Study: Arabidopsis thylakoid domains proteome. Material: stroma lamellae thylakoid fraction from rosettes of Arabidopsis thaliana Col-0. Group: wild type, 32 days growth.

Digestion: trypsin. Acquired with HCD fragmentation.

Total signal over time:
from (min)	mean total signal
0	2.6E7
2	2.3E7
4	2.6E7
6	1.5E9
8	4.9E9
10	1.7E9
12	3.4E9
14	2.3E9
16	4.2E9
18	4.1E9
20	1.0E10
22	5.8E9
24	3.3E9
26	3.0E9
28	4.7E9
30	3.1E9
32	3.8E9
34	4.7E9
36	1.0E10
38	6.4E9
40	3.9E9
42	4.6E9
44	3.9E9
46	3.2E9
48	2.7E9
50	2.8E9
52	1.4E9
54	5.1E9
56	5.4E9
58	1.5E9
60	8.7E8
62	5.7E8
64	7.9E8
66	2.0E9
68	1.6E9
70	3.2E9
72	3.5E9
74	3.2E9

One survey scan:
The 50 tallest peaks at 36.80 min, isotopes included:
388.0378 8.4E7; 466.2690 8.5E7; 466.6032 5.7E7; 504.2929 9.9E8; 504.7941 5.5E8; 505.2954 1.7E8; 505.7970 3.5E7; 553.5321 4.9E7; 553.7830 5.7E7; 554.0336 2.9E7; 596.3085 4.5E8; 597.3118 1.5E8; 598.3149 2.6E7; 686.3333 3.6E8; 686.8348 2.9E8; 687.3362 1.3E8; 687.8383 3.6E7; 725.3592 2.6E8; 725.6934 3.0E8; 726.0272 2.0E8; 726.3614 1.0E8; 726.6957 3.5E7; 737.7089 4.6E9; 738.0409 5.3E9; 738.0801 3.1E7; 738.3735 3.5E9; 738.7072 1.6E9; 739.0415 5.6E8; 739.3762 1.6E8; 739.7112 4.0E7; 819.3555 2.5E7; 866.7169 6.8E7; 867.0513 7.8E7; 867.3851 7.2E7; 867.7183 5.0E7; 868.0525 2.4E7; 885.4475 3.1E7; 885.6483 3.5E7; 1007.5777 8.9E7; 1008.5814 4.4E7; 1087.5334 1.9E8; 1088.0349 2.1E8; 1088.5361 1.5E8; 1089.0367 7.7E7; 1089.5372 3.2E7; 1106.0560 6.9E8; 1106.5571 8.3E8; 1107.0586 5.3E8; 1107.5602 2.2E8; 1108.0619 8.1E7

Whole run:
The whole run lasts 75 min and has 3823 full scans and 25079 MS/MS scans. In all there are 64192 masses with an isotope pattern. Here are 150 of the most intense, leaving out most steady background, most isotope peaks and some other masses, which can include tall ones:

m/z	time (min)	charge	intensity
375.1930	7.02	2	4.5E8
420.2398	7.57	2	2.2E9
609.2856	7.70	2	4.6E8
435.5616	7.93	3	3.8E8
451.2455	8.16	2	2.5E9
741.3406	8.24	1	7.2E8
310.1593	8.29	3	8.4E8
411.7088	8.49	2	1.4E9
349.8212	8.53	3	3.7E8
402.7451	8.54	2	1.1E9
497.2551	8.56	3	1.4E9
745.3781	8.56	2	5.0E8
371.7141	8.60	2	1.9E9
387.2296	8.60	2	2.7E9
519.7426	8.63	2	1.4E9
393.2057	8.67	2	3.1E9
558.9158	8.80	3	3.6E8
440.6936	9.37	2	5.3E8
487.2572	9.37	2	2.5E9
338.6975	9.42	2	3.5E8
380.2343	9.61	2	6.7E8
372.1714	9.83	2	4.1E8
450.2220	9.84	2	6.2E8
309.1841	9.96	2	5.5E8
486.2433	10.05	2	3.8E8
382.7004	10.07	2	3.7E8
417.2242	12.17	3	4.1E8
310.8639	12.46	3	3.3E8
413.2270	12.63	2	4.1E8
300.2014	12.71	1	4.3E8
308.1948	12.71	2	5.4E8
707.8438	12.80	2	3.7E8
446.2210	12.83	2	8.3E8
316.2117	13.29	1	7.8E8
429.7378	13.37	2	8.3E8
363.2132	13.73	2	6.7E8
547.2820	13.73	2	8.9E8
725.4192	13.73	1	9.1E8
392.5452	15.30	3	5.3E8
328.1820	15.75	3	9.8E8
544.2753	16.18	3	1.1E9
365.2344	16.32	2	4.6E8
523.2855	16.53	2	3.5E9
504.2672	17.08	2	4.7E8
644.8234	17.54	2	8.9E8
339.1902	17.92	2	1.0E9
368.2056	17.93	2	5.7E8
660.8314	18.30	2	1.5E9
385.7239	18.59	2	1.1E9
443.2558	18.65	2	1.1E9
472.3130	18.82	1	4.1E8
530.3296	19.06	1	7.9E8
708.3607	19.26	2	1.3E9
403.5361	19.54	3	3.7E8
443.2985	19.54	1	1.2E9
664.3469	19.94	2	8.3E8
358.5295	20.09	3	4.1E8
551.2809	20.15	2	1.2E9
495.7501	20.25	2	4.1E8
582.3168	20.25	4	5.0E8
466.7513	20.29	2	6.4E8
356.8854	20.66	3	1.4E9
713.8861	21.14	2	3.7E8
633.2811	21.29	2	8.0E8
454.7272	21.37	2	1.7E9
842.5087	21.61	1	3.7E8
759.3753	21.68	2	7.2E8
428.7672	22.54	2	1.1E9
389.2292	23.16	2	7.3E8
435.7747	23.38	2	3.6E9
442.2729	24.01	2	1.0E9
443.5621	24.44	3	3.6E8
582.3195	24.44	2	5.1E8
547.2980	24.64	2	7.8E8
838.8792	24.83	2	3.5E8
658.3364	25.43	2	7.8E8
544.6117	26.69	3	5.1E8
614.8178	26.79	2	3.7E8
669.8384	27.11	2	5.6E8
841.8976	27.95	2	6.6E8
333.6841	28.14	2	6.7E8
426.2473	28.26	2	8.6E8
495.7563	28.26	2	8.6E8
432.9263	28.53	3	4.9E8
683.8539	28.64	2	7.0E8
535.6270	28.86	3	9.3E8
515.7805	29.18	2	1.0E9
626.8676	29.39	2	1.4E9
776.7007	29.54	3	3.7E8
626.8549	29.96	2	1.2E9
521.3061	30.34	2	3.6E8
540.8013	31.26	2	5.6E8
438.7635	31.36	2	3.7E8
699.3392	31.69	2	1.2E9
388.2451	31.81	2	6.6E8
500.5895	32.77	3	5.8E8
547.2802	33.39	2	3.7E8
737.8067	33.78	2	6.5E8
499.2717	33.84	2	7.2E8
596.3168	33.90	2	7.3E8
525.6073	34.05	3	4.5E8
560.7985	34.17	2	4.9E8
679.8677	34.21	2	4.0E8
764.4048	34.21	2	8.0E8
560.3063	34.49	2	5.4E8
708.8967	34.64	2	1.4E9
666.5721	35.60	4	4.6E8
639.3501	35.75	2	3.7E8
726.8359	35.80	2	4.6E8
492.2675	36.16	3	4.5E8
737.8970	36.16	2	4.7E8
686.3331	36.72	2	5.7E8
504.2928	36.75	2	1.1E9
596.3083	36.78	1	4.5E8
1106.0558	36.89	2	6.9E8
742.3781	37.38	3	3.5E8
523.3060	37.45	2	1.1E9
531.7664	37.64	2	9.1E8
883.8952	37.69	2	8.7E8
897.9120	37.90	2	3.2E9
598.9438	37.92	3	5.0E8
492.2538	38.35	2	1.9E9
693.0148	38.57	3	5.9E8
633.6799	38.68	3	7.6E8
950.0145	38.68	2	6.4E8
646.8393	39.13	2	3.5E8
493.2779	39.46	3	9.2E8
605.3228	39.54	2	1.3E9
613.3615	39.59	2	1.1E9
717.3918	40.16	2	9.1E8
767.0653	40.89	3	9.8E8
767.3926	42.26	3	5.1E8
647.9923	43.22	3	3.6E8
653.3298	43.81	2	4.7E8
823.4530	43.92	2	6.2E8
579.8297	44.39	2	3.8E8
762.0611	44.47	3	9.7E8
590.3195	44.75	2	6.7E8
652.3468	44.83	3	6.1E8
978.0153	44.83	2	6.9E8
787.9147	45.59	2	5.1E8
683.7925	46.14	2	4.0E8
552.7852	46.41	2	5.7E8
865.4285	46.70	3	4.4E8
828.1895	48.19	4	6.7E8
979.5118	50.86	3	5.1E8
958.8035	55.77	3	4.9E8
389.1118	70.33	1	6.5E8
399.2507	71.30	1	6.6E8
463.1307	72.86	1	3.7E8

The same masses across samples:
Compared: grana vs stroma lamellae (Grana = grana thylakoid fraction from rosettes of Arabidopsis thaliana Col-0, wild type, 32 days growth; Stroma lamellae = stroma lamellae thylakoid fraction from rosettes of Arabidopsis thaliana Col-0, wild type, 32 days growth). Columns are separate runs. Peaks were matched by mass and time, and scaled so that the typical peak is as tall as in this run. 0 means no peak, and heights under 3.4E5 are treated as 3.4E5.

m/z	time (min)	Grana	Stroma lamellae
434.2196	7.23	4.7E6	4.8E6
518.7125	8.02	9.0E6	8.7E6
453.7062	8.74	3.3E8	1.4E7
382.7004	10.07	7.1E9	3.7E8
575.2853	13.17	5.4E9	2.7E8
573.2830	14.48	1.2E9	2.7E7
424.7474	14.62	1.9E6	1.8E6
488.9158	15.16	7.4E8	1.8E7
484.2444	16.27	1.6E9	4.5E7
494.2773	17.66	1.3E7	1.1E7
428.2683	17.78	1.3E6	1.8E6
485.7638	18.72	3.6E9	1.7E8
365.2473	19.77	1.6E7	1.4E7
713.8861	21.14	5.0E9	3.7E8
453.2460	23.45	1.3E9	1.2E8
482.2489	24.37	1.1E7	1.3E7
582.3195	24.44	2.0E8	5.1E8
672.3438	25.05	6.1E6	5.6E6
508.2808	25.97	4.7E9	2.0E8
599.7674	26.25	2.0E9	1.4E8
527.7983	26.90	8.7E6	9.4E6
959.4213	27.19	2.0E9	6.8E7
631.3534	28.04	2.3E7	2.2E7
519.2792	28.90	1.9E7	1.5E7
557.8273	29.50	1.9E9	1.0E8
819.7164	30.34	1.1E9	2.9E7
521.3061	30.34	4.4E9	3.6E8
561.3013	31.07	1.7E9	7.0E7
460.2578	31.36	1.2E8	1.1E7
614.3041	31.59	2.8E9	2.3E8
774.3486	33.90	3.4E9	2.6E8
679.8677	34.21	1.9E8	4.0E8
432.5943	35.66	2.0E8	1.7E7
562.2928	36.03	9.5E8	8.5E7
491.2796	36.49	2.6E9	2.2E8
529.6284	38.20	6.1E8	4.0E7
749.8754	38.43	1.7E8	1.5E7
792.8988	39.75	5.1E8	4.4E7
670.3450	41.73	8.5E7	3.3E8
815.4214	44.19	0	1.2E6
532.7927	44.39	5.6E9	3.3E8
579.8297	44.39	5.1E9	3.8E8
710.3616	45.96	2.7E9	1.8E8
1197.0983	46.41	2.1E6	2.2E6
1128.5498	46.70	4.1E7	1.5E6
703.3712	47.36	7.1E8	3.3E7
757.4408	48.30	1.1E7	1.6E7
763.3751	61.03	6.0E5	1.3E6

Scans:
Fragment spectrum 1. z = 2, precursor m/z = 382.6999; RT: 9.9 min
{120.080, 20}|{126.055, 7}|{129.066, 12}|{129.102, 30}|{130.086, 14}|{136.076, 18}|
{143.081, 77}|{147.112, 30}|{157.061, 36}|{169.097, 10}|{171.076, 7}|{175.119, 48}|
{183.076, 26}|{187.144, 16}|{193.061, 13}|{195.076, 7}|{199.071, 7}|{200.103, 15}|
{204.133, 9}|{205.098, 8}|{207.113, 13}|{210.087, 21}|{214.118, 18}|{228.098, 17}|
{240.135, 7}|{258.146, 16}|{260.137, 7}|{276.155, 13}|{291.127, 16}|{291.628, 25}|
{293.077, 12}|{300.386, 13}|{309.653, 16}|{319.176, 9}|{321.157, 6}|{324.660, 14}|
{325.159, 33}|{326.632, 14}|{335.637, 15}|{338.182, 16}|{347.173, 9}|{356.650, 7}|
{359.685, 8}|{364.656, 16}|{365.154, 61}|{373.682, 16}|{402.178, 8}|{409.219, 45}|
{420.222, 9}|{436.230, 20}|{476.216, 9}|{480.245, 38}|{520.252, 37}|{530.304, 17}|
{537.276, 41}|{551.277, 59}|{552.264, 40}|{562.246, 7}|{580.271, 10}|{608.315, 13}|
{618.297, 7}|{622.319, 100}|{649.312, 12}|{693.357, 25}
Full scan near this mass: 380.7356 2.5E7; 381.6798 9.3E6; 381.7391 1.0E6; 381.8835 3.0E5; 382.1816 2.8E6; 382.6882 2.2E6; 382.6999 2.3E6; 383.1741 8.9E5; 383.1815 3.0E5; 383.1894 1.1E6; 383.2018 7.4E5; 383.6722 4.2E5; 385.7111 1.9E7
Ion assignments: 147.112 y1 +K, 276.155 y2 +E, 480.245 y4 +GF, 551.277 y5 +A, 622.319 y6 +A, 693.357 y7 +A, 143.081 b2 +AA, 214.118 b3 +A, 129.102 y1-H2O, 130.086 y1-NH3, 258.146 y2-H2O, 200.103 internal AAG, 347.173 internal AAGF, 120.080 imm(F)
Interpretation: AAAAGFEK
Chance of being right: 99%
From: Photosystem II CP43 reaction center protein (psbC, P56778)

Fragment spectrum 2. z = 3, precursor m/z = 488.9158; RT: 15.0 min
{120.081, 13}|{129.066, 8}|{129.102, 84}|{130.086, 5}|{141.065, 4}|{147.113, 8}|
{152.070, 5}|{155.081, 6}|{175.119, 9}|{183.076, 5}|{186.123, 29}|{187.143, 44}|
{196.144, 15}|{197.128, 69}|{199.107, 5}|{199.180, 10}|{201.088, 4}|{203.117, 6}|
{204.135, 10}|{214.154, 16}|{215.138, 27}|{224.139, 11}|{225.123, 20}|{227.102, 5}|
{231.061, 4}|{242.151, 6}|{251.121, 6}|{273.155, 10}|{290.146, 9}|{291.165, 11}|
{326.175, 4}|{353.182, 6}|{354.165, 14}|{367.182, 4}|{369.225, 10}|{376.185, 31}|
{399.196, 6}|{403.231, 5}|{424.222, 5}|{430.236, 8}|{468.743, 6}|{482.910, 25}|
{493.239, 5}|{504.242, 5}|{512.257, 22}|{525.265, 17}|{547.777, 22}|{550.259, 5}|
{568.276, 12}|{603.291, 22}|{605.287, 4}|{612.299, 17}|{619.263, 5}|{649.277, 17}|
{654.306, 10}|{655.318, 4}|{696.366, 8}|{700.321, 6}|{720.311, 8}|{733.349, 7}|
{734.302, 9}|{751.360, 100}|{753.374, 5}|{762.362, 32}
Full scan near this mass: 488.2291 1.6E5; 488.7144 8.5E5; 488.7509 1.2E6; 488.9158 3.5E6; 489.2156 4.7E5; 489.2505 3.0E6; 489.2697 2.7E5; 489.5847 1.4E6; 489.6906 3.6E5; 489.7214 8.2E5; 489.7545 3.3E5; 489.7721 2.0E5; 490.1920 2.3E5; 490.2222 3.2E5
Ion assignments: 147.113 y1 +K, 204.135 y2 +G, 291.165 y3 +S, 525.265 y5 +SF, 654.306 y6 +E, 751.360 y7 +P, 376.185 y7²⁺, 468.743 y9²⁺ +GK, 512.257 y10²⁺ +S, 547.777 y11²⁺ +A, 612.299 y12²⁺ +E, 242.151 b2 +QL, 129.102 y1-H2O, 130.086 y1-NH3, 186.123 y2-H2O, 273.155 y3-H2O, 733.349 y7-H2O, 367.182 y7-H2O²⁺, 603.291 y12-H2O²⁺, 224.139 b2-H2O, 225.123 b2-NH3, 353.182 b3-H2O, 354.165 b3-NH3, 424.222 b4-H2O, 568.276 b6-H2O, 696.366 b7-H2O, 214.154 a2, 482.910 precursor-H2O³⁺, 183.076 internal EA-H2O, 199.107 internal PE-CO, 201.088 internal EA, 227.102 internal PE, 120.081 imm(F)
Interpretation: QLEASGKPESFSGK
Chance of being right: 99%
From: Oxygen-evolving enhancer protein 1-2, chloroplastic (PSBO2, Q9S841)

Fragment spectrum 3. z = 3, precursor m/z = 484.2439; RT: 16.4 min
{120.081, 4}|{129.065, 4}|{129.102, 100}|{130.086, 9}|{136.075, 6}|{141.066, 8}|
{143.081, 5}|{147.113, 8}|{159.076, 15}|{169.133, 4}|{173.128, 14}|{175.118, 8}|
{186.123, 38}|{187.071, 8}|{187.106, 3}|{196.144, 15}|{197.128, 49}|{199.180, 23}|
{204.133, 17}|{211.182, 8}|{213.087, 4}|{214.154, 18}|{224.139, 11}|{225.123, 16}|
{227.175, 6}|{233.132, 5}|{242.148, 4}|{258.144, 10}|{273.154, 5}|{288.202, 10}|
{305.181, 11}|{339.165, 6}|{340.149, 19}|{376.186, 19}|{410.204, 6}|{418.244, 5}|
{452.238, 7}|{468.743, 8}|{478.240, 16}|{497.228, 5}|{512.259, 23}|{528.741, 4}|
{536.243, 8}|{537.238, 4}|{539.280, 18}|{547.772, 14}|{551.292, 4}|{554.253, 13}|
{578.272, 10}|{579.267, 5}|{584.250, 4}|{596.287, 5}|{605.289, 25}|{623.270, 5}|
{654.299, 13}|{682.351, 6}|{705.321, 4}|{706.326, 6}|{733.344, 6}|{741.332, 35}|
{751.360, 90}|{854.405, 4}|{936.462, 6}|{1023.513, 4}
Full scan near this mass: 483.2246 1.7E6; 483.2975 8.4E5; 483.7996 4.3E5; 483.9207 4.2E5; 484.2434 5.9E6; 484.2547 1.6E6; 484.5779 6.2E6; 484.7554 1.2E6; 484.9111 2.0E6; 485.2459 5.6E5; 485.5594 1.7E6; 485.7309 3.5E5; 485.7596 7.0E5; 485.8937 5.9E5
Ion assignments: 147.113 y1 +K, 204.133 y2 +G, 305.181 y3 +T, 539.280 y5 +SF, 654.299 y6 +D, 751.360 y7 +P, 376.186 y7²⁺, 936.462 y9 +GK, 468.743 y9²⁺, 1023.513 y10 +S, 512.259 y10²⁺, 547.772 y11²⁺ +A, 605.289 y12²⁺ +D, 242.148 b2 +QL, 129.102 y1-H2O, 130.086 y1-NH3, 186.123 y2-H2O, 187.106 y2-NH3, 733.344 y7-H2O, 596.287 y12-H2O²⁺, 224.139 b2-H2O, 225.123 b2-NH3, 339.165 b3-H2O, 340.149 b3-NH3, 410.204 b4-H2O, 497.228 b5-H2O, 554.253 b6-H2O, 682.351 b7-H2O, 214.154 a2, 478.240 precursor-H2O³⁺, 141.066 internal AS-H2O, 159.076 internal AS, 187.071 internal DA, 213.087 internal PD, 273.154 internal SGK, 120.081 imm(F)
Interpretation: QLDASGKPDSFTGK
Chance of being right: 99%
From: Oxygen-evolving enhancer protein 1-1, chloroplastic (PSBO1, P23321)

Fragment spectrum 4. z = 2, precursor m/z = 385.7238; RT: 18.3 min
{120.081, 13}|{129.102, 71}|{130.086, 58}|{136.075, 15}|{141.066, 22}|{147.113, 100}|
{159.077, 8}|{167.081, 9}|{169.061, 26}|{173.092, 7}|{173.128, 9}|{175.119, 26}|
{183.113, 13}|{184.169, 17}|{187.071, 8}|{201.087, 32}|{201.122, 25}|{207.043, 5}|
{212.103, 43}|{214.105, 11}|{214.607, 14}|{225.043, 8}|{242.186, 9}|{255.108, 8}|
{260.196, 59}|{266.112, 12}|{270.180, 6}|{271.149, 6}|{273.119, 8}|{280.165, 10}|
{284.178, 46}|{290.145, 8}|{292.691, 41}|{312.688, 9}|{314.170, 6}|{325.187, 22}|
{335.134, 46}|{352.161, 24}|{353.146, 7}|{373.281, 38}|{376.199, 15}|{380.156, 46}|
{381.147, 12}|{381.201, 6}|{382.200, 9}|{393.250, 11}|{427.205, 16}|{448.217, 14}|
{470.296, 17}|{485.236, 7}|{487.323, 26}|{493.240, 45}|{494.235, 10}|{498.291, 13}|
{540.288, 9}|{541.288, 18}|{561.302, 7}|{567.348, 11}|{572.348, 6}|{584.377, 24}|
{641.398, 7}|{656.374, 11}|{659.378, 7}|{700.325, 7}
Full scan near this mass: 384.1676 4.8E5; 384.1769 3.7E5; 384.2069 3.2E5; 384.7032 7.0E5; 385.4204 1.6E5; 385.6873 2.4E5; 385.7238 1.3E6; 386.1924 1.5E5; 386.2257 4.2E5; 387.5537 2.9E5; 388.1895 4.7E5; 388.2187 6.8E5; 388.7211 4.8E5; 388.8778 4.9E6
Ion assignments: 147.113 y1 +K, 260.196 y2 +L, 373.281 y3 +L, 487.323 y4 +N, 584.377 y5 +P, 292.691 y5²⁺, 641.398 y6 +G, 187.071 b2 +EG, 129.102 y1-H2O, 130.086 y1-NH3, 242.186 y2-H2O, 470.296 y4-NH3, 567.348 y5-NH3, 284.178 y5-NH3²⁺, 312.688 y6-NH3²⁺, 169.061 b2-H2O, 266.112 b3-H2O, 380.156 b4-H2O, 493.240 b5-H2O, 159.077 a2, 212.103 internal PN, 325.187 internal PNL
Interpretation: EGPNLLK
Chance of being right: 99%
From: Photosystem I reaction center subunit II-1, chloroplastic (psaD1, Q9S7H1) (or a close relative)

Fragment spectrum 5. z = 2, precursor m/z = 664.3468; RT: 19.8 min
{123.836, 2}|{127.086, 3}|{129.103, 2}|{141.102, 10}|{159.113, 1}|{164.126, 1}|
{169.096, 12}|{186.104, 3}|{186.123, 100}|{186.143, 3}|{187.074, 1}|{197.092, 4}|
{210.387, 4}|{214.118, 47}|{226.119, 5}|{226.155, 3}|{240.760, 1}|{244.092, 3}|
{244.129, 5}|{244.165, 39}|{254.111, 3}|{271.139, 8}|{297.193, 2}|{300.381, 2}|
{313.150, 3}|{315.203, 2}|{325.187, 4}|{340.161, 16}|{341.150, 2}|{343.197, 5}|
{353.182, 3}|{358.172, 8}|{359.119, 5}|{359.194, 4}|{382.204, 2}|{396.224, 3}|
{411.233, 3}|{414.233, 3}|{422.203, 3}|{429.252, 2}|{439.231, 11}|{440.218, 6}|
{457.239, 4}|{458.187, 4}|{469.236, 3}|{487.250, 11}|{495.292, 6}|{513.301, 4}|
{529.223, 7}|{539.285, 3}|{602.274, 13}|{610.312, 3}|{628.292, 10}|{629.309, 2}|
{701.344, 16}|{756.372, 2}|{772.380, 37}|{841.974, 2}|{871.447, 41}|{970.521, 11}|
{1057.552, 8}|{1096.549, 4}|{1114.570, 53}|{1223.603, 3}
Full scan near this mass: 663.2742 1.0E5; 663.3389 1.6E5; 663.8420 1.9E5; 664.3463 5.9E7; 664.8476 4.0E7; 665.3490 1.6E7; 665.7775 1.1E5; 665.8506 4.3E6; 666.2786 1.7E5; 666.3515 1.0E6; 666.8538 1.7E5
Ion assignments: 244.165 y2 +PK, 359.194 y3 +D, 487.250 y4 +Q, 602.274 y5 +D, 701.344 y6 +V, 772.380 y7 +A, 871.447 y8 +V, 970.521 y9 +V, 1057.552 y10 +S, 1114.570 y11 +G, 214.118 b2 +NV, 271.139 b3 +G, 358.172 b4 +S, 457.239 b5 +V, 129.103 y1-H2O, 226.155 y2-H2O, 469.236 y4-H2O, 197.092 b2-NH3, 254.111 b3-NH3, 340.161 b4-H2O, 439.231 b5-H2O, 539.285 b6-NH3, 610.312 b7-NH3, 186.123 a2, 226.119 internal VGS-H2O, 244.092 internal DQ, 244.129 internal VGS, 343.197 internal VGSV, 359.119 internal DQD, 458.187 internal VDQD
Interpretation: NVGSVVAVDQDPK
Chance of being right: 99%
From: Photosystem I reaction center subunit IV A, chloroplastic (PSAE1, Q9S831) (or a close relative)

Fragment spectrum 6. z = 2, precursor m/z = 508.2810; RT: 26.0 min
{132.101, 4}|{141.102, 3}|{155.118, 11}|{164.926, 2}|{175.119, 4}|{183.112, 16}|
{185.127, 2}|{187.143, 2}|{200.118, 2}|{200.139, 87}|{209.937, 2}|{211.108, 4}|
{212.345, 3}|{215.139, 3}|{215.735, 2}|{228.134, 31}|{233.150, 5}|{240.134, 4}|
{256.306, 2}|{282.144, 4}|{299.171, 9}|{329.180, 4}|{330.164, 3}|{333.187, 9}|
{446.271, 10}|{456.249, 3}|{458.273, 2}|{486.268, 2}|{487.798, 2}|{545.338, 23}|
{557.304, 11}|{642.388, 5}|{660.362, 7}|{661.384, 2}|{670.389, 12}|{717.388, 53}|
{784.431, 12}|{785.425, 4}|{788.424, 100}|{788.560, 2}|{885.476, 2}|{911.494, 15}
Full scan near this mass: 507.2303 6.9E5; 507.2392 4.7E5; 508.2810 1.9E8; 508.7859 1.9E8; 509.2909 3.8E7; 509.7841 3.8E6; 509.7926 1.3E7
Ion assignments: 175.119 y1 +R, 333.187 y3 +GT, 446.271 y4 +I, 545.338 y5 +V, 660.362 y6 +D, 717.388 y7 +G, 788.424 y8 +A, 228.134 b2 +NL, 299.171 b3 +A, 211.108 b2-NH3, 282.144 b3-NH3, 200.139 a2, 185.127 internal LA
Interpretation: NLAGDVIGTR
Chance of being right: 99%
From: Chlorophyll a-b binding protein CP29.1, chloroplastic (LHCB4.1, Q07473)

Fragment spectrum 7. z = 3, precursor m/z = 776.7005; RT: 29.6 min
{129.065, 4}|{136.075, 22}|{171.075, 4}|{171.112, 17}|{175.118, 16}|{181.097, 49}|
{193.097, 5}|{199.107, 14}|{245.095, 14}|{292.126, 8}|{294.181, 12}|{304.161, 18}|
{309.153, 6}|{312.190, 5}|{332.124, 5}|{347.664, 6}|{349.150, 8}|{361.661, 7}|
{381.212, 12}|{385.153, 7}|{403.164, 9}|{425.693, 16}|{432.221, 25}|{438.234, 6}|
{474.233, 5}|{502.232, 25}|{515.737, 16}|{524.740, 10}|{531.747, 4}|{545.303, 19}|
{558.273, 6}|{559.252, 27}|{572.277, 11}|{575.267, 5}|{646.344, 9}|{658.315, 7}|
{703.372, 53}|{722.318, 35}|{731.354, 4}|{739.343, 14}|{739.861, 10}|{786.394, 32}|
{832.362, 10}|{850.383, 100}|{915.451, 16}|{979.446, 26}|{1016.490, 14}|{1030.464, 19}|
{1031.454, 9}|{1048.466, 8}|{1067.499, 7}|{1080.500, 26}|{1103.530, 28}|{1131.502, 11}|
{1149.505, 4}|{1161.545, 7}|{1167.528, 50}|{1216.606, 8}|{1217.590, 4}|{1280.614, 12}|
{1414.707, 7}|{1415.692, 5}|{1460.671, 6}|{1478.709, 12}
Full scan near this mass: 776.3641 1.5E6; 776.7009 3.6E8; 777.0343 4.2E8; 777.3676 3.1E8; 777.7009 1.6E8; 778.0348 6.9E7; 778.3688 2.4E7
Ion assignments: 175.118 y1 +R, 304.161 y2 +E, 432.221 y3 +Q, 545.303 y4 +L, 646.344 y5 +T, 703.372 y6 +G, 979.446 y8 +EM(ox), 1080.500 y9 +T, 1167.528 y10 +S, 1280.614 y11 +L, 739.861 y13²⁺ +PT, 245.095 b2 +M(ox)P, 332.124 b3 +S, 403.164 b4 +A, 502.232 b5 +V, 559.252 b6 +G, 722.318 b7 +Y, 850.383 b8 +Q, 1048.466 b10 +PT, 1161.545 b11 +L, 915.451 y8-CH4SO, 531.747 y9-H2O²⁺, 1103.530 y10-CH4SO, 1149.505 y10-H2O, 575.267 y10-H2O²⁺, 1216.606 y11-CH4SO, 1414.707 y13-CH4SO, 731.354 y13-NH3²⁺, 181.097 b2-CH4SO, 385.153 b4-H2O, 438.234 b5-CH4SO, 658.315 b7-CH4SO, 832.362 b8-H2O, 1030.464 b10-H2O, 1031.454 b10-NH3, 1460.671 b14-H2O, 171.112 internal AV, 199.107 internal PT, 292.126 internal YQ, 294.181 internal PTL-H2O, 312.190 internal PTL, 349.150 internal GYQ, 136.075 imm(Y)
Interpretation: M(ox)PSAVGYQPTLSTEM(ox)GTLQER
Chance of being right: 98%
From: ATP synthase subunit beta, chloroplastic (atpB, P19366)

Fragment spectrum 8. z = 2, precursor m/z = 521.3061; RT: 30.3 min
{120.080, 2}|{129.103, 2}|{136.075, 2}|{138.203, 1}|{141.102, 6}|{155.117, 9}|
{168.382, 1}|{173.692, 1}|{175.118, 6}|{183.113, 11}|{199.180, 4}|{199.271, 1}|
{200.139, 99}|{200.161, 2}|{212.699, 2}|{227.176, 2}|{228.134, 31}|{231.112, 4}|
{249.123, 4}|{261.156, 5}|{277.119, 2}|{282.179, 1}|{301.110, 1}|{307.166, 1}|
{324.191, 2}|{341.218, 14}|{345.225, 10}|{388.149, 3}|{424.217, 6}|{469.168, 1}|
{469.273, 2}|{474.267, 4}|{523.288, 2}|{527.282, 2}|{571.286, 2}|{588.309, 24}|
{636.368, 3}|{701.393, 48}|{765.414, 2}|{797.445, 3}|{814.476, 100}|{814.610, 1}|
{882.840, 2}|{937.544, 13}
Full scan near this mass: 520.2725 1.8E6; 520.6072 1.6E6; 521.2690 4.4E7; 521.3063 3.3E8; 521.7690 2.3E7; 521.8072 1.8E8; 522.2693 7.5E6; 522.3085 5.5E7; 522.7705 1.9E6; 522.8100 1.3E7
Ion assignments: 175.118 y1 +R, 345.225 y3 +GI, 474.267 y4 +E, 588.309 y5 +N, 701.393 y6 +L, 814.476 y7 +L, 228.134 b2 +NI, 341.218 b3 +L, 571.286 y5-NH3, 797.445 y7-NH3, 324.191 b3-NH3, 200.139 a2, 199.180 internal IL-CO, 227.176 internal IL
Interpretation: NILLNEGIR
Chance of being right: 99%
From: Photosystem II D2 protein (psbD, P56761)

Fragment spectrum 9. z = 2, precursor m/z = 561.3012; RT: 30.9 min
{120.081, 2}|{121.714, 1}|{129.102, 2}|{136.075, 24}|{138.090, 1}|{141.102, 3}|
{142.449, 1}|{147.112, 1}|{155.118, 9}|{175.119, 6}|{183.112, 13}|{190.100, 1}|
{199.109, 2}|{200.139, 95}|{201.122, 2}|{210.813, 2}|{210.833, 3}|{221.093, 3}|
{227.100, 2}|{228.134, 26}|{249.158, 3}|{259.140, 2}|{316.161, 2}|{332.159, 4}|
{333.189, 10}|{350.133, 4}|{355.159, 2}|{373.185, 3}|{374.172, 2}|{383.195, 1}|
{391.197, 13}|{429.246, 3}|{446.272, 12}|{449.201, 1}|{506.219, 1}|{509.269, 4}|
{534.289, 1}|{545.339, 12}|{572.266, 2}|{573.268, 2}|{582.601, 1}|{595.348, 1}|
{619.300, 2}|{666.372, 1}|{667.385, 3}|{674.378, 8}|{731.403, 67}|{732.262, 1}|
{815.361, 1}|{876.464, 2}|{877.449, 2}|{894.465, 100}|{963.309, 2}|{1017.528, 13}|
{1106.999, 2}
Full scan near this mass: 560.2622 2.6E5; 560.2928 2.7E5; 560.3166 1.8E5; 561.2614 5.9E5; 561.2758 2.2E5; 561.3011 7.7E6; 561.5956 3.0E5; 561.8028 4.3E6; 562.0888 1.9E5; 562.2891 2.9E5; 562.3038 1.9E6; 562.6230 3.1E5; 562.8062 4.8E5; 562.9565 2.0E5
Ion assignments: 175.119 y1 +R, 333.189 y3 +GT, 446.272 y4 +I, 545.339 y5 +V, 674.378 y6 +E, 731.403 y7 +G, 894.465 y8 +Y, 228.134 b2 +NL, 391.197 b3 +Y, 259.140 y2-NH3, 316.161 y3-NH3, 429.246 y4-NH3, 373.185 b3-H2O, 374.172 b3-NH3, 200.139 a2, 221.093 internal YG, 350.133 internal YGE, 449.201 internal YGEV, 136.075 imm(Y)
Interpretation: NLYGEVIGTR
Chance of being right: 99%
From: Chlorophyll a-b binding protein CP29.2, chloroplastic (LHCB4.2, Q9XF88)

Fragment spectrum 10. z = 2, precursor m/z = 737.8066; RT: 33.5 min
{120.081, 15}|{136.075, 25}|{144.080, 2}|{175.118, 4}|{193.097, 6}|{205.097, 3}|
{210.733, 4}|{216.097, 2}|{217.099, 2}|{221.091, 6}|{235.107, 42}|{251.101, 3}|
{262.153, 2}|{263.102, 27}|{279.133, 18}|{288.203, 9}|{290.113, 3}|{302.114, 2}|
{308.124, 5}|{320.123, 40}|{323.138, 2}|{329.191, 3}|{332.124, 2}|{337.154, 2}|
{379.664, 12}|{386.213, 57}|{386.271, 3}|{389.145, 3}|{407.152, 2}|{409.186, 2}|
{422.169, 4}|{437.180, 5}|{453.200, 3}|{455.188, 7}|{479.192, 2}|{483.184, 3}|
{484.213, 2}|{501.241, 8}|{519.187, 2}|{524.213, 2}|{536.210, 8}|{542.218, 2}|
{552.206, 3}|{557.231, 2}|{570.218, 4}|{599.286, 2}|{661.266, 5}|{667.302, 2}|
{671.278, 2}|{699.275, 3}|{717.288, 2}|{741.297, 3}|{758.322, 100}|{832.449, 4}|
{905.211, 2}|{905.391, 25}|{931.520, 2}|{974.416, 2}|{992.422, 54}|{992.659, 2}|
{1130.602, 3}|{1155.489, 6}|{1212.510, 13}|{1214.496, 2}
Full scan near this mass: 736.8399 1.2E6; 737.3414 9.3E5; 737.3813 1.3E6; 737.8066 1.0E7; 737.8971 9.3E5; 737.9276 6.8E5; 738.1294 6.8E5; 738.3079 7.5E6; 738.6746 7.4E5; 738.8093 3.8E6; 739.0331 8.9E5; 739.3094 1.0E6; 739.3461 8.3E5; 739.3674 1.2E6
Ion assignments: 175.118 y1 +R, 329.191 y3 +PG, 386.213 y4 +G, 501.241 y5 +D, 661.266 y6 +C(cam), 758.322 y7 +P, 379.664 y7²⁺, 905.391 y8 +F, 453.200 y8²⁺, 992.422 y9 +S, 1155.489 y10 +Y, 1212.510 y11 +G, 263.102 b2 +DF, 320.123 b3 +G, 483.184 b4 +Y, 570.218 b5 +S, 717.288 b6 +F, 484.213 y5-NH3, 741.297 y7-NH3, 974.416 y9-H2O, 671.278 y12-H2O²⁺, 302.114 b3-H2O, 552.206 b5-H2O, 699.275 b6-H2O, 235.107 a2, 455.188 a4, 193.097 internal GY-CO, 205.097 internal FG, 221.091 internal GY, 251.101 internal YS, 290.113 internal GYS-H2O, 308.124 internal GYS, 120.081 imm(F), 136.075 imm(Y)
Interpretation: DFGYSFPC(cam)DGPGR
Chance of being right: 99%
From: Photosystem I P700 chlorophyll a apoprotein A2 (psaB, P56767)

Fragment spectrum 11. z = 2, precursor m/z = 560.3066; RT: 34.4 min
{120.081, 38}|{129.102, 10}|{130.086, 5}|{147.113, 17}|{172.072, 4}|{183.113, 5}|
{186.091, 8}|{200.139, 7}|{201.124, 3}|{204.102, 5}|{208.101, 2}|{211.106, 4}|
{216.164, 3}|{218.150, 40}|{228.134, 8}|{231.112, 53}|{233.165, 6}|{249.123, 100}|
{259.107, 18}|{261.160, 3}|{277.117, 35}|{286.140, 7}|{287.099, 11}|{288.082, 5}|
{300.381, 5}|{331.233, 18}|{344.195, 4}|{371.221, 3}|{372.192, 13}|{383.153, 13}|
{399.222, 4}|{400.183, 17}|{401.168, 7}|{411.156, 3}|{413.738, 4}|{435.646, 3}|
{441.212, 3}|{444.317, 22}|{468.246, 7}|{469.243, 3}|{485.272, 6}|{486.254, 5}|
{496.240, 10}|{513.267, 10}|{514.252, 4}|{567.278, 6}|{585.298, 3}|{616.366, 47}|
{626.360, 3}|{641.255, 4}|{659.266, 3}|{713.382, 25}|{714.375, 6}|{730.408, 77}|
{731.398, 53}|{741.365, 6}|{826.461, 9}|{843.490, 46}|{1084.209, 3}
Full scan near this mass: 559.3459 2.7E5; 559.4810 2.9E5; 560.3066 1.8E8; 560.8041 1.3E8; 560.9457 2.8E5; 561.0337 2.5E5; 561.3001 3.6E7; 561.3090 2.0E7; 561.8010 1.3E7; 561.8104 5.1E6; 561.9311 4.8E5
Ion assignments: 147.113 y1 +K, 218.150 y2 +A, 331.233 y3 +I, 444.317 y4 +L, 616.366 y6 +GD, 730.408 y7 +N, 843.490 y8 +L, 277.117 b2 +EF, 129.102 y1-H2O, 130.086 y1-NH3, 200.139 y2-H2O, 201.124 y2-NH3, 713.382 y7-NH3, 826.461 y8-NH3, 413.738 y8-NH3²⁺, 259.107 b2-H2O, 372.192 b3-H2O, 659.266 b6-NH3, 249.123 a2, 172.072 internal NG, 228.134 internal LN, 233.165 internal FL-CO, 261.160 internal FL, 286.140 internal GDL, 287.099 internal NGD, 399.222 internal GDLI, 400.183 internal LNGD, 120.081 imm(F)
Interpretation: EFLNGDLIAK
Chance of being right: 99%
From: Photosystem I reaction center subunit III, chloroplastic (PSAF, Q9SHE8)

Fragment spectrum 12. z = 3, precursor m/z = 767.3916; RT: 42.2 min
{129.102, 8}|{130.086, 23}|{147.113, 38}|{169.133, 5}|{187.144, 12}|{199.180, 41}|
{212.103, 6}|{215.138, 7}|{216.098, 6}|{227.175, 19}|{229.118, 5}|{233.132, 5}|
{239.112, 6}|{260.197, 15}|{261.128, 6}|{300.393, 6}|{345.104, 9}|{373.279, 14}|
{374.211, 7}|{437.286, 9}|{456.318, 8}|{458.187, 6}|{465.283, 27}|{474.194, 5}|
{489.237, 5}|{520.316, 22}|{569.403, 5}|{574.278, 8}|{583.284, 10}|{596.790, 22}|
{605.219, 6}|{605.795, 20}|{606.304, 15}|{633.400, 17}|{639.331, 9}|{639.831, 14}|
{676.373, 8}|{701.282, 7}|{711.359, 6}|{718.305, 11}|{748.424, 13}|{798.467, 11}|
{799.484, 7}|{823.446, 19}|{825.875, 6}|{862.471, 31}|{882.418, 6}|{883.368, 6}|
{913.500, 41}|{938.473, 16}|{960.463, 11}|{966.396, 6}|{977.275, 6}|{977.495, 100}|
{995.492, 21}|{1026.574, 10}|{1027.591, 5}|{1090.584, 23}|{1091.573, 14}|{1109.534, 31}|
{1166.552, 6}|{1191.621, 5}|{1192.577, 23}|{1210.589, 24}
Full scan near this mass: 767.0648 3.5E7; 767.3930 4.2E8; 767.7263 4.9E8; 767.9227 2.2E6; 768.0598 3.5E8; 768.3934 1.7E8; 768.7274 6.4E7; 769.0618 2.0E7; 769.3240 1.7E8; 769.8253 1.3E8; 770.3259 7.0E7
Ion assignments: 147.113 y1 +K, 260.197 y2 +I, 373.279 y3 +L, 187.144 y3²⁺, 520.316 y4 +M(ox), 633.400 y5 +I, 748.424 y6 +D, 862.471 y7 +N, 977.495 y8 +D, 1090.584 y9 +L, 1191.621 y10 +T, 227.175 b2 +II, 465.283 b4 +TH, 676.373 b6 +PN, 823.446 b7 +F, 938.473 b8 +N(deam), 995.492 b9 +G, 1109.534 b10 +N, 1210.589 b11 +T, 605.795 b11²⁺, 129.102 y1-H2O, 130.086 y1-NH3, 456.318 y4-CH4SO, 569.403 y5-CH4SO, 798.467 y7-CH4SO, 913.500 y8-CH4SO, 960.463 y8-NH3, 1192.577 b11-H2O, 596.790 b11-H2O²⁺, 825.875 b15-NH3²⁺, 882.418 b16-NH3²⁺, 199.180 a2, 437.286 a4, 212.103 internal PN, 215.138 internal IT, 216.098 internal NT, 229.118 internal LD, 233.132 internal IM(ox)-CO, 239.112 internal TH, 261.128 internal IM(ox), 345.104 internal DND, 374.211 internal IM(ox)L, 458.187 internal LDND, 474.194 internal PNFN(deam), 489.237 internal DIM(ox)L
Interpretation: IITHPNFN(deam)GNTLDNDIM(ox)LIK
Chance of being right: 99%
From: Trypsin (P00761, Sus scrofa), a common contaminant

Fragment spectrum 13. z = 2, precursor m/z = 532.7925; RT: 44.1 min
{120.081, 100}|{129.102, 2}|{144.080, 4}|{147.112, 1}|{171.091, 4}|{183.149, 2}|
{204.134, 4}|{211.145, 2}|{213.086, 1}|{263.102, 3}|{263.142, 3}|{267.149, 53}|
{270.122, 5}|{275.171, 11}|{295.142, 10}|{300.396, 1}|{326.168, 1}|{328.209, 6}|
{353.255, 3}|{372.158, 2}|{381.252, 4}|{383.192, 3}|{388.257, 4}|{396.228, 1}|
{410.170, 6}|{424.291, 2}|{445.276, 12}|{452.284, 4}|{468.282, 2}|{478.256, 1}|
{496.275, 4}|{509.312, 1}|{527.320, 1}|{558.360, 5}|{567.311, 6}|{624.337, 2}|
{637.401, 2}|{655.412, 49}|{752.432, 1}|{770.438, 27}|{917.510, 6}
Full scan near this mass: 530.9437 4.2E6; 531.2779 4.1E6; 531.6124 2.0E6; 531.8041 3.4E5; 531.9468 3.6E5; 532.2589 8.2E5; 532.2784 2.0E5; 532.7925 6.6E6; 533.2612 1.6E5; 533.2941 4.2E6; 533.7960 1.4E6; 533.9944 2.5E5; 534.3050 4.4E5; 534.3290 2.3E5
Ion assignments: 147.112 y1 +K, 204.134 y2 +G, 275.171 y3 +A, 388.257 y4 +L, 445.276 y5 +G, 558.360 y6 +L, 655.412 y7 +P, 328.209 y7²⁺, 770.438 y8 +D, 917.510 y9 +F, 295.142 b2 +FF, 410.170 b3 +D, 129.102 y1-H2O, 752.432 y8-H2O, 267.149 a2, 183.149 internal PL-CO, 211.145 internal PL, 213.086 internal DP, 263.102 internal FD, 326.168 internal DPL, 383.192 internal DPLG, 452.284 internal PLGLA, 120.081 imm(F)
Interpretation: FFDPLGLAGK
Chance of being right: 99%
From: Chlorophyll a-b binding protein, chloroplastic (AN1_LOCUS1714, A0A654EA44)

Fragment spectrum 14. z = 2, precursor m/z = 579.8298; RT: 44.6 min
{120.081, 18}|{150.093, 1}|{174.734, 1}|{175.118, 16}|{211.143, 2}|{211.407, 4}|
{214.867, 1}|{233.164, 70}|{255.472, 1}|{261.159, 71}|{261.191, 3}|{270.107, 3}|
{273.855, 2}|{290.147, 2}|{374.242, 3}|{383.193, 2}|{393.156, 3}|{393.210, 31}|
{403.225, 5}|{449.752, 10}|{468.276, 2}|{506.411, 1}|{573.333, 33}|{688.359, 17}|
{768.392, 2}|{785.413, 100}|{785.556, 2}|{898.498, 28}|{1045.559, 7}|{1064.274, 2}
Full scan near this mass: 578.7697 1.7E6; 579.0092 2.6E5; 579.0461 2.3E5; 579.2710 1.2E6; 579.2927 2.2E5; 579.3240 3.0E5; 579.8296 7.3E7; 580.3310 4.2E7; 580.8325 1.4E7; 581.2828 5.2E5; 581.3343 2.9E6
Ion assignments: 175.118 y1 +R, 290.147 y2 +D, 403.225 y3 +L, 573.333 y5 +GL, 688.359 y6 +D, 785.413 y7 +P, 393.210 y7²⁺, 898.498 y8 +L, 449.752 y8²⁺, 1045.559 y9 +F, 261.159 b2 +IF, 374.242 b3 +L, 768.392 y7-NH3, 233.164 a2, 211.143 internal LP, 270.107 internal PDG, 383.193 internal LPDG, 120.081 imm(F)
Interpretation: IFLPDGLLDR
Chance of being right: 99%
From: Chlorophyll a-b binding protein CP26, chloroplastic (LHCB5, Q9XF89)

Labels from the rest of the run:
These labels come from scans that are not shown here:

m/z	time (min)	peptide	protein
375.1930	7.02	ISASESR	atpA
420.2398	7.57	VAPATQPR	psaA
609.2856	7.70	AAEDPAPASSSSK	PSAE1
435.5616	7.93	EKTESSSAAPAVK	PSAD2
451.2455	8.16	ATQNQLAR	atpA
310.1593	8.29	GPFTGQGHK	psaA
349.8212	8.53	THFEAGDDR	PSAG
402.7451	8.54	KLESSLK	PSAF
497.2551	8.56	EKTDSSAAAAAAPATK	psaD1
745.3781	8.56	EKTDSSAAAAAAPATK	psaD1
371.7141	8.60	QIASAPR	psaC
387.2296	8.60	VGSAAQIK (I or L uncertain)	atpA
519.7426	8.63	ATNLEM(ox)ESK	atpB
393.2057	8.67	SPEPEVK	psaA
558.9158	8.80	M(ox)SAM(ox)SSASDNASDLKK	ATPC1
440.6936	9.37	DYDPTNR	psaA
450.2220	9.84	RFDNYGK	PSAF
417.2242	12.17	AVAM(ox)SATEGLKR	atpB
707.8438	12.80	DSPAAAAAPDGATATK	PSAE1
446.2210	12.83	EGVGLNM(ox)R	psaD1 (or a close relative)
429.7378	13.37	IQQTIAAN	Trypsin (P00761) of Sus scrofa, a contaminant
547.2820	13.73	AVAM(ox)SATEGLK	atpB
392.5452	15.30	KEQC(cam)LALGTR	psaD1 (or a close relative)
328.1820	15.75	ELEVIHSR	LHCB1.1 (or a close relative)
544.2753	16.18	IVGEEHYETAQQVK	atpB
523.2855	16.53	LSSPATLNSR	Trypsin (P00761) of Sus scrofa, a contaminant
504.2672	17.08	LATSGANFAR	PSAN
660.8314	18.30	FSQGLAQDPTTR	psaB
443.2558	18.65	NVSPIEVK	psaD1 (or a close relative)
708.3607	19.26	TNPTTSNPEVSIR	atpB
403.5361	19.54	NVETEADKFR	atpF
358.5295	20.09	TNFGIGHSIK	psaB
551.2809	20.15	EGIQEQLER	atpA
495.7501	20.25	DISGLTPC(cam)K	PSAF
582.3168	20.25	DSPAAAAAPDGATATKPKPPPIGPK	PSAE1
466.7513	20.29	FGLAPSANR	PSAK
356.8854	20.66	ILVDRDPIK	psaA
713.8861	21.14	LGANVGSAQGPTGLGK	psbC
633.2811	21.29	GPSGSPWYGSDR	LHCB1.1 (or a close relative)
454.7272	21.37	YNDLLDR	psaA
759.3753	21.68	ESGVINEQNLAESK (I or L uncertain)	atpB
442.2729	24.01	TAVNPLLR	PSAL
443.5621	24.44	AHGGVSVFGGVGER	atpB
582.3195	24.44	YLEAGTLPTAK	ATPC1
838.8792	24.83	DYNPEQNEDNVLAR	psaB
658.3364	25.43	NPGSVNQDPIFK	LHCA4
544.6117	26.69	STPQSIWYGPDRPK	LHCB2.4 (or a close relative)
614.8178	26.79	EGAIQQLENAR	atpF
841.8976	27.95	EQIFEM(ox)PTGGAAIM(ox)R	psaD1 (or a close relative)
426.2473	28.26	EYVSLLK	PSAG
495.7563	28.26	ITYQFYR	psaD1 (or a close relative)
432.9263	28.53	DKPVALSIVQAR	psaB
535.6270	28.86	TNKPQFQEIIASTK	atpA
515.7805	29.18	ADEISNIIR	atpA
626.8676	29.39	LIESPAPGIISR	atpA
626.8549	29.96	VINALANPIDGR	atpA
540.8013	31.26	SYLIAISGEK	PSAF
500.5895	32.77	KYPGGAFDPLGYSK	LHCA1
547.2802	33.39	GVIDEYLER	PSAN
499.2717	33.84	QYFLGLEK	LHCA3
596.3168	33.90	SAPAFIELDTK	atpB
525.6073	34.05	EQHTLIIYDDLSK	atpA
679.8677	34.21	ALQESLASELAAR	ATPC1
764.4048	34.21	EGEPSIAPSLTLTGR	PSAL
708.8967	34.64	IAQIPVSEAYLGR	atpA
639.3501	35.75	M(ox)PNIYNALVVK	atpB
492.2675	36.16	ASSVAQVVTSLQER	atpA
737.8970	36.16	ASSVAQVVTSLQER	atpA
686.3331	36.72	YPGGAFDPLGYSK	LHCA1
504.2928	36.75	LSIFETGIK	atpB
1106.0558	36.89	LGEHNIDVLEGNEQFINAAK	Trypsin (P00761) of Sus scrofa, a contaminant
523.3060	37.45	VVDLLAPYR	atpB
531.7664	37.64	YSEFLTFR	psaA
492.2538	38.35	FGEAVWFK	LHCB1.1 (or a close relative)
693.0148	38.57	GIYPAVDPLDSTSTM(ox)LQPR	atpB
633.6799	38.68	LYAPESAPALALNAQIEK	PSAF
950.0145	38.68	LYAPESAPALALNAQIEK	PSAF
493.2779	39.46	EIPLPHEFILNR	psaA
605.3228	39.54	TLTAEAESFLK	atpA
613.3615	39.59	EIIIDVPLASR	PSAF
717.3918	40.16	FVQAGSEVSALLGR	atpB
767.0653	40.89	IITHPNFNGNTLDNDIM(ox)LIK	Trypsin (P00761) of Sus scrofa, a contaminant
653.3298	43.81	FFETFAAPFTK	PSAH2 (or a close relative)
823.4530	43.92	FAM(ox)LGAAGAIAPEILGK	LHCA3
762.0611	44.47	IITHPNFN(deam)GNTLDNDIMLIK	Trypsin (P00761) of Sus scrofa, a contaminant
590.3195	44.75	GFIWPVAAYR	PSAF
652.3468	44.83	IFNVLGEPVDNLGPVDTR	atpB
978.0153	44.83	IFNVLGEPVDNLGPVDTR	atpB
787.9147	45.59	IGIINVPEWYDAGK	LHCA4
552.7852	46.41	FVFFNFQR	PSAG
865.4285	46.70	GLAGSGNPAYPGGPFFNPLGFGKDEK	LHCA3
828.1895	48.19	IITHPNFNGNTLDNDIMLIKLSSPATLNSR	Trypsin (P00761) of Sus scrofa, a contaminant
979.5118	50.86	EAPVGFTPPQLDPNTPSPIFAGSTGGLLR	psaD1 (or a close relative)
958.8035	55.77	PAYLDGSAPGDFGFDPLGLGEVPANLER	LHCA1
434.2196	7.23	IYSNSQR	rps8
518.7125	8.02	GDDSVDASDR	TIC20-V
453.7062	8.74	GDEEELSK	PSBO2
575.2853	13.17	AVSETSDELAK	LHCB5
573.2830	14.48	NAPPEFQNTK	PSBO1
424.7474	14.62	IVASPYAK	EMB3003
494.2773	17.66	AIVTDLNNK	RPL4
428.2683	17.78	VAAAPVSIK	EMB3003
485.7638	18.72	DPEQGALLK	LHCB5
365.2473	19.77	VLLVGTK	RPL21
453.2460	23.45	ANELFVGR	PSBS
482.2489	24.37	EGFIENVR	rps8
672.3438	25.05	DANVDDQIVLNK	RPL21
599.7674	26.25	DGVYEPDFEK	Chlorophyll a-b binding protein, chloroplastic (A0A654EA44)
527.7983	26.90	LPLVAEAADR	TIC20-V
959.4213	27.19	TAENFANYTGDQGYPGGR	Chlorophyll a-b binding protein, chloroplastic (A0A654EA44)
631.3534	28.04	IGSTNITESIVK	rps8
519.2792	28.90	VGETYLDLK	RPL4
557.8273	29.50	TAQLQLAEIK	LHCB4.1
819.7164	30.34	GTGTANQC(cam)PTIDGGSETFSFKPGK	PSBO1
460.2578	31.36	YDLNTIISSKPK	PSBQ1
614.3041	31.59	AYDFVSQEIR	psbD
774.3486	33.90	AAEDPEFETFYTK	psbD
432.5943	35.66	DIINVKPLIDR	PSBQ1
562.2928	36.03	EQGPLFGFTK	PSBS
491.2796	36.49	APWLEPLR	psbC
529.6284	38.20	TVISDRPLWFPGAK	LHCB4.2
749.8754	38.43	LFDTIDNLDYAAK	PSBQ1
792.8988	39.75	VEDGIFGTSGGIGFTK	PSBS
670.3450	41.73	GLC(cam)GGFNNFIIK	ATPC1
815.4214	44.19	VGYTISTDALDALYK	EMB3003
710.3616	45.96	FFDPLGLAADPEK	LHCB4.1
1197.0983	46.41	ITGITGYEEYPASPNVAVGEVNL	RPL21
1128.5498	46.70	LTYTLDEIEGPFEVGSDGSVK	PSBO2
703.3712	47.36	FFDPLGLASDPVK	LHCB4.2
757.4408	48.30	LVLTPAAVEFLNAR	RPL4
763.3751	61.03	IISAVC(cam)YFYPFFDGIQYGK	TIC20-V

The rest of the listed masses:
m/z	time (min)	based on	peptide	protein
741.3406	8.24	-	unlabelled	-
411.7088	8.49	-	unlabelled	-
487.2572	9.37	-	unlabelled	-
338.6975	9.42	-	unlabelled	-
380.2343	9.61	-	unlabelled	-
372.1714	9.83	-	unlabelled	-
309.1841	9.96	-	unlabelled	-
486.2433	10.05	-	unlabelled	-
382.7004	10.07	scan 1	AAAAGFEK	psbC
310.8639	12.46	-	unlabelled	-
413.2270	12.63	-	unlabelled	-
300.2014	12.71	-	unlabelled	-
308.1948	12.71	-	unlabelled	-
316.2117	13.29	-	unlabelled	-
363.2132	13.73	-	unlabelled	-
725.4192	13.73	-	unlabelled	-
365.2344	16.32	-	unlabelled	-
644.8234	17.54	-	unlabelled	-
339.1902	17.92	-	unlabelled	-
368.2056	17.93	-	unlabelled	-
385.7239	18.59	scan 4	EGPNLLK	psaD1 (or a close relative)
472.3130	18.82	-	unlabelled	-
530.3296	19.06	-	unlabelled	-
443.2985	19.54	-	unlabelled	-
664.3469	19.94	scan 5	NVGSVVAVDQDPK	PSAE1 (or a close relative)
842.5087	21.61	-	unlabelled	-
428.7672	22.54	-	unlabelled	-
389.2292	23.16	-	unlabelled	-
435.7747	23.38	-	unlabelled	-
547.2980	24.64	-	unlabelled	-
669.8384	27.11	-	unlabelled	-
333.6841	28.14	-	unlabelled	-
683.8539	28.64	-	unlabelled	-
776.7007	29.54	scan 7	M(ox)PSAVGYQPTLSTEM(ox)GTLQER	atpB
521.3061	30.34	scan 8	NILLNEGIR	psbD
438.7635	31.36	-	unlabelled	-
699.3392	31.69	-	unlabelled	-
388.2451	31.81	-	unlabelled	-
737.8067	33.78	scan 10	DFGYSFPC(cam)DGPGR	psaB
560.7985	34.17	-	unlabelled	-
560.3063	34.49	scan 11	EFLNGDLIAK	PSAF
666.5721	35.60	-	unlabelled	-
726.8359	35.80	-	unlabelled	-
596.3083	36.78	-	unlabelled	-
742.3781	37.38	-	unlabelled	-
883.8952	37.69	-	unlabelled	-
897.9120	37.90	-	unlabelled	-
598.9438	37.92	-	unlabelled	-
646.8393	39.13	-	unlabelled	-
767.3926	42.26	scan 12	IITHPNFN(deam)GNTLDNDIM(ox)LIK	Trypsin (P00761) of Sus scrofa, a contaminant
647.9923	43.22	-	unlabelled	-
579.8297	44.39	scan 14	IFLPDGLLDR	LHCB5
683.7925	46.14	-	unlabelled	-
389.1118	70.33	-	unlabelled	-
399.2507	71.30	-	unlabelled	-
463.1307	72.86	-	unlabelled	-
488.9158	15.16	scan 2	QLEASGKPESFSGK	PSBO2
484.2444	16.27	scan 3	QLDASGKPDSFTGK	PSBO1
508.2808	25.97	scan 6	NLAGDVIGTR	LHCB4.1
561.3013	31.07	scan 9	NLYGEVIGTR	LHCB4.2
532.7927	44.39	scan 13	FFDPLGLAGK	Chlorophyll a-b binding protein, chloroplastic (A0A654EA44)

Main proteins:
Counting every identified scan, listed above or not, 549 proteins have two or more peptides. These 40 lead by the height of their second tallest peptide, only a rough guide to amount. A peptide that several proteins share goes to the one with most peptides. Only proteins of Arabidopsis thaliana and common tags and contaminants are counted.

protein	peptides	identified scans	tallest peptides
Trypsin (P00761, Sus scrofa), a common contaminant	36	171	7.4E9 4.8E9 3.5E9
ATP synthase subunit alpha, chloroplastic (atpA, P56757)	65	311	2.7E9 2.5E9 1.4E9
Photosystem I P700 chlorophyll a apoprotein A1 (psaA, P56766)	57	157	3.1E9 2.2E9 1.7E9
ATP synthase subunit beta, chloroplastic (atpB, P19366)	90	547	1.4E9 1.3E9 1.1E9
Photosystem I reaction center subunit II-1, chloroplastic (psaD1, Q9S7H1)	33	161	1.4E9 1.1E9 1.1E9
Photosystem I reaction center subunit III, chloroplastic (PSAF, Q9SHE8)	24	68	1.1E9 1.1E9 7.6E8
Chlorophyll a-b binding protein 2, chloroplastic (LHCB1.1, P0CJ48) (or a close relative)	39	138	1.9E9 9.8E8 8.0E8
Photosystem I P700 chlorophyll a apoprotein A2 (psaB, P56767)	61	229	1.5E9 9.1E8 6.5E8
Photosystem I reaction center subunit XI, chloroplastic (PSAL, Q9SUI4)	23	88	1.0E9 8.0E8 1.4E8
Photosystem I chlorophyll a/b-binding protein 3-1, chloroplastic (LHCA3, Q9SY97)	22	93	7.2E8 6.2E8 4.4E8
Chlorophyll a-b binding protein 6, chloroplastic (LHCA1, Q01667)	21	55	5.8E8 5.7E8 4.9E8
Photosystem I reaction center subunit V, chloroplastic (PSAG, Q9S7N7)	12	23	8.6E8 5.7E8 3.7E8
Chlorophyll a-b binding protein 4, chloroplastic (LHCA4, P27521)	34	114	7.8E8 5.1E8 1.6E8
Photosystem I reaction center subunit IV A, chloroplastic (PSAE1, Q9S831)	25	60	8.3E8 5.0E8 4.6E8
ATP synthase gamma chain 1, chloroplastic (ATPC1, Q01908)	36	120	5.1E8 4.0E8 3.6E8
Photosystem II CP43 reaction center protein (psbC, P56778)	23	71	3.7E8 3.7E8 2.2E8
ATP synthase subunit b, chloroplastic (atpF, P56759)	18	55	3.7E8 3.7E8 2.1E8
Photosystem I reaction center subunit N, chloroplastic (PSAN, P49107)	17	33	4.7E8 3.7E8 1.7E8
Photosystem II CP47 reaction center protein (psbB, P56777)	25	111	3.1E8 2.9E8 2.2E8
AT4g32260/F10M6_100 (PDE334, Q42139)	16	41	2.9E8 2.9E8 2.3E8
ATP synthase subunit delta, chloroplastic (ATPD, Q9SSS9)	28	79	2.9E8 2.8E8 2.8E8
Chlorophyll a-b binding protein CP26, chloroplastic (LHCB5, Q9XF89)	23	76	3.8E8 2.7E8 1.7E8
Photosystem II D2 protein (psbD, P56761)	18	53	3.6E8 2.6E8 2.3E8
Cytochrome f (petA, P56771)	31	100	2.3E8 2.2E8 2.1E8
Cytochrome b6 (petB, P56773)	7	18	2.9E8 1.9E8 1.3E8
Chlorophyll a-b binding protein 2.4, chloroplastic (LHCB2.4, Q9XF87)	21	59	5.1E8 1.8E8 7.0E7
Chlorophyll a-b binding protein CP29.1, chloroplastic (LHCB4.1, Q07473)	6	22	2.0E8 1.8E8 1.0E8
Photosystem I reaction center subunit II-2, chloroplastic (PSAD2, Q9SA56)	3	4	3.8E8 1.8E8 1.2E6
Photosystem II protein D1 (psbA, P83755)	14	57	2.3E8 1.7E8 1.5E8
Photosystem I chlorophyll a/b-binding protein 2, chloroplastic (LHCA2, Q9SYW8)	27	86	3.0E8 1.6E8 1.2E8
Photosystem I iron-sulfur center (psaC, P62090)	11	43	1.9E9 1.5E8 1.3E8
ATP synthase epsilon chain, chloroplastic (atpE, P09468)	16	40	2.2E8 1.5E8 1.4E8
Chlorophyll a-b binding protein, chloroplastic (AN1_LOCUS1714, A0A654EA44)	18	46	3.3E8 1.4E8 6.8E7
Cytochrome b559 subunit alpha (psbE, P56779)	4	12	3.3E8 1.3E8 8.4E7
Photosystem II 22 kDa protein, chloroplastic (PSBS, Q9XF91)	12	37	1.2E8 1.2E8 8.5E7
ATP-dependent zinc metalloprotease FTSH 2, chloroplastic (FTSH2, O80860)	40	108	1.2E8 1.1E8 1.1E8
ATP-dependent zinc metalloprotease FTSH 5, chloroplastic (FTSH5, Q9FH02)	42	77	1.7E8 1.1E8 1.0E8
Cytochrome b6-f complex iron-sulfur subunit, chloroplastic (petC, Q9ZR03)	18	44	2.3E8 1.1E8 8.3E7
Photosystem I reaction center subunit IV B, chloroplastic (PSAE2, Q9S714)	16	31	1.8E8 1.1E8 8.4E7
Calcium sensing receptor, chloroplastic (CAS, Q9FN48)	19	40	1.4E8 1.0E8 6.7E7

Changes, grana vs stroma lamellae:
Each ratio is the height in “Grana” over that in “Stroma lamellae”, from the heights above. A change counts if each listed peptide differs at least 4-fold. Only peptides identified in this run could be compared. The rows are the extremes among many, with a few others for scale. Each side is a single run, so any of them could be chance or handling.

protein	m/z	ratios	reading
Oxygen-evolving enhancer protein 1-1, chloroplastic (PSBO1, P23321)	484.2444, 819.7164, 573.2830	36, 38, 44	up in Grana
Oxygen-evolving enhancer protein 1-2, chloroplastic (PSBO2, Q9S841)	488.9158, 453.7062, 1128.5498	41, 24, 27	up in Grana
Chlorophyll a-b binding protein CP29.2, chloroplastic (LHCB4.2, Q9XF88)	561.3013, 529.6284, 703.3712	24, 15, 22	up in Grana
Chlorophyll a-b binding protein CP26, chloroplastic (LHCB5, Q9XF89)	579.8297, 575.2853, 485.7638	13, 20, 21	up in Grana
Chlorophyll a-b binding protein CP29.1, chloroplastic (LHCB4.1, Q07473)	508.2808, 710.3616, 557.8273	24, 15, 19	up in Grana
Chlorophyll a-b binding protein, chloroplastic (AN1_LOCUS1714, A0A654EA44)	532.7927, 599.7674, 959.4213	17, 14, 29	up in Grana
Photosystem II CP43 reaction center protein (psbC, P56778)	713.8861, 382.7004, 491.2796	14, 19, 12	up in Grana
Photosystem II D2 protein (psbD, P56761)	521.3061, 774.3486, 614.3041	12, 13, 12	up in Grana
Oxygen-evolving enhancer protein 3-1, chloroplastic (PSBQ1, Q9XFT3)	432.5943, 749.8754, 460.2578	12, 11, 11	up in Grana
Photosystem II 22 kDa protein, chloroplastic (PSBS, Q9XF91)	453.2460, 562.2928, 792.8988	11, 11, 12	up in Grana
Large ribosomal subunit protein uL4c (RPL4, O50061)	757.4408, 519.2792, 494.2773	0.69, 1.3, 1.2	no clear difference
Large ribosomal subunit protein bL21c (RPL21, P51412)	365.2473, 672.3438, 1197.0983	1.1, 1.1, 0.95	no clear difference
Small ribosomal subunit protein uS8c (rps8, P56801)	631.3534, 482.2489, 434.2196	1, 0.85, 0.98	no clear difference
Protein TIC 20-v, chloroplastic (TIC20-V, Q9FM67)	527.7983, 518.7125, 763.3751	0.93, 1, 0.46	no clear difference
Dihydrolipoyllysine-residue acetyltransferase component 5 of pyruvate dehydrogenase complex, chloroplastic (EMB3003, Q9C8P0)	428.2683, 424.7474, 815.4214	0.72, 1.1, under 0.28	no clear difference
ATP synthase gamma chain 1, chloroplastic (ATPC1, Q01908)	582.3195, 679.8677, 670.3450	0.39, 0.47, 0.26	no clear difference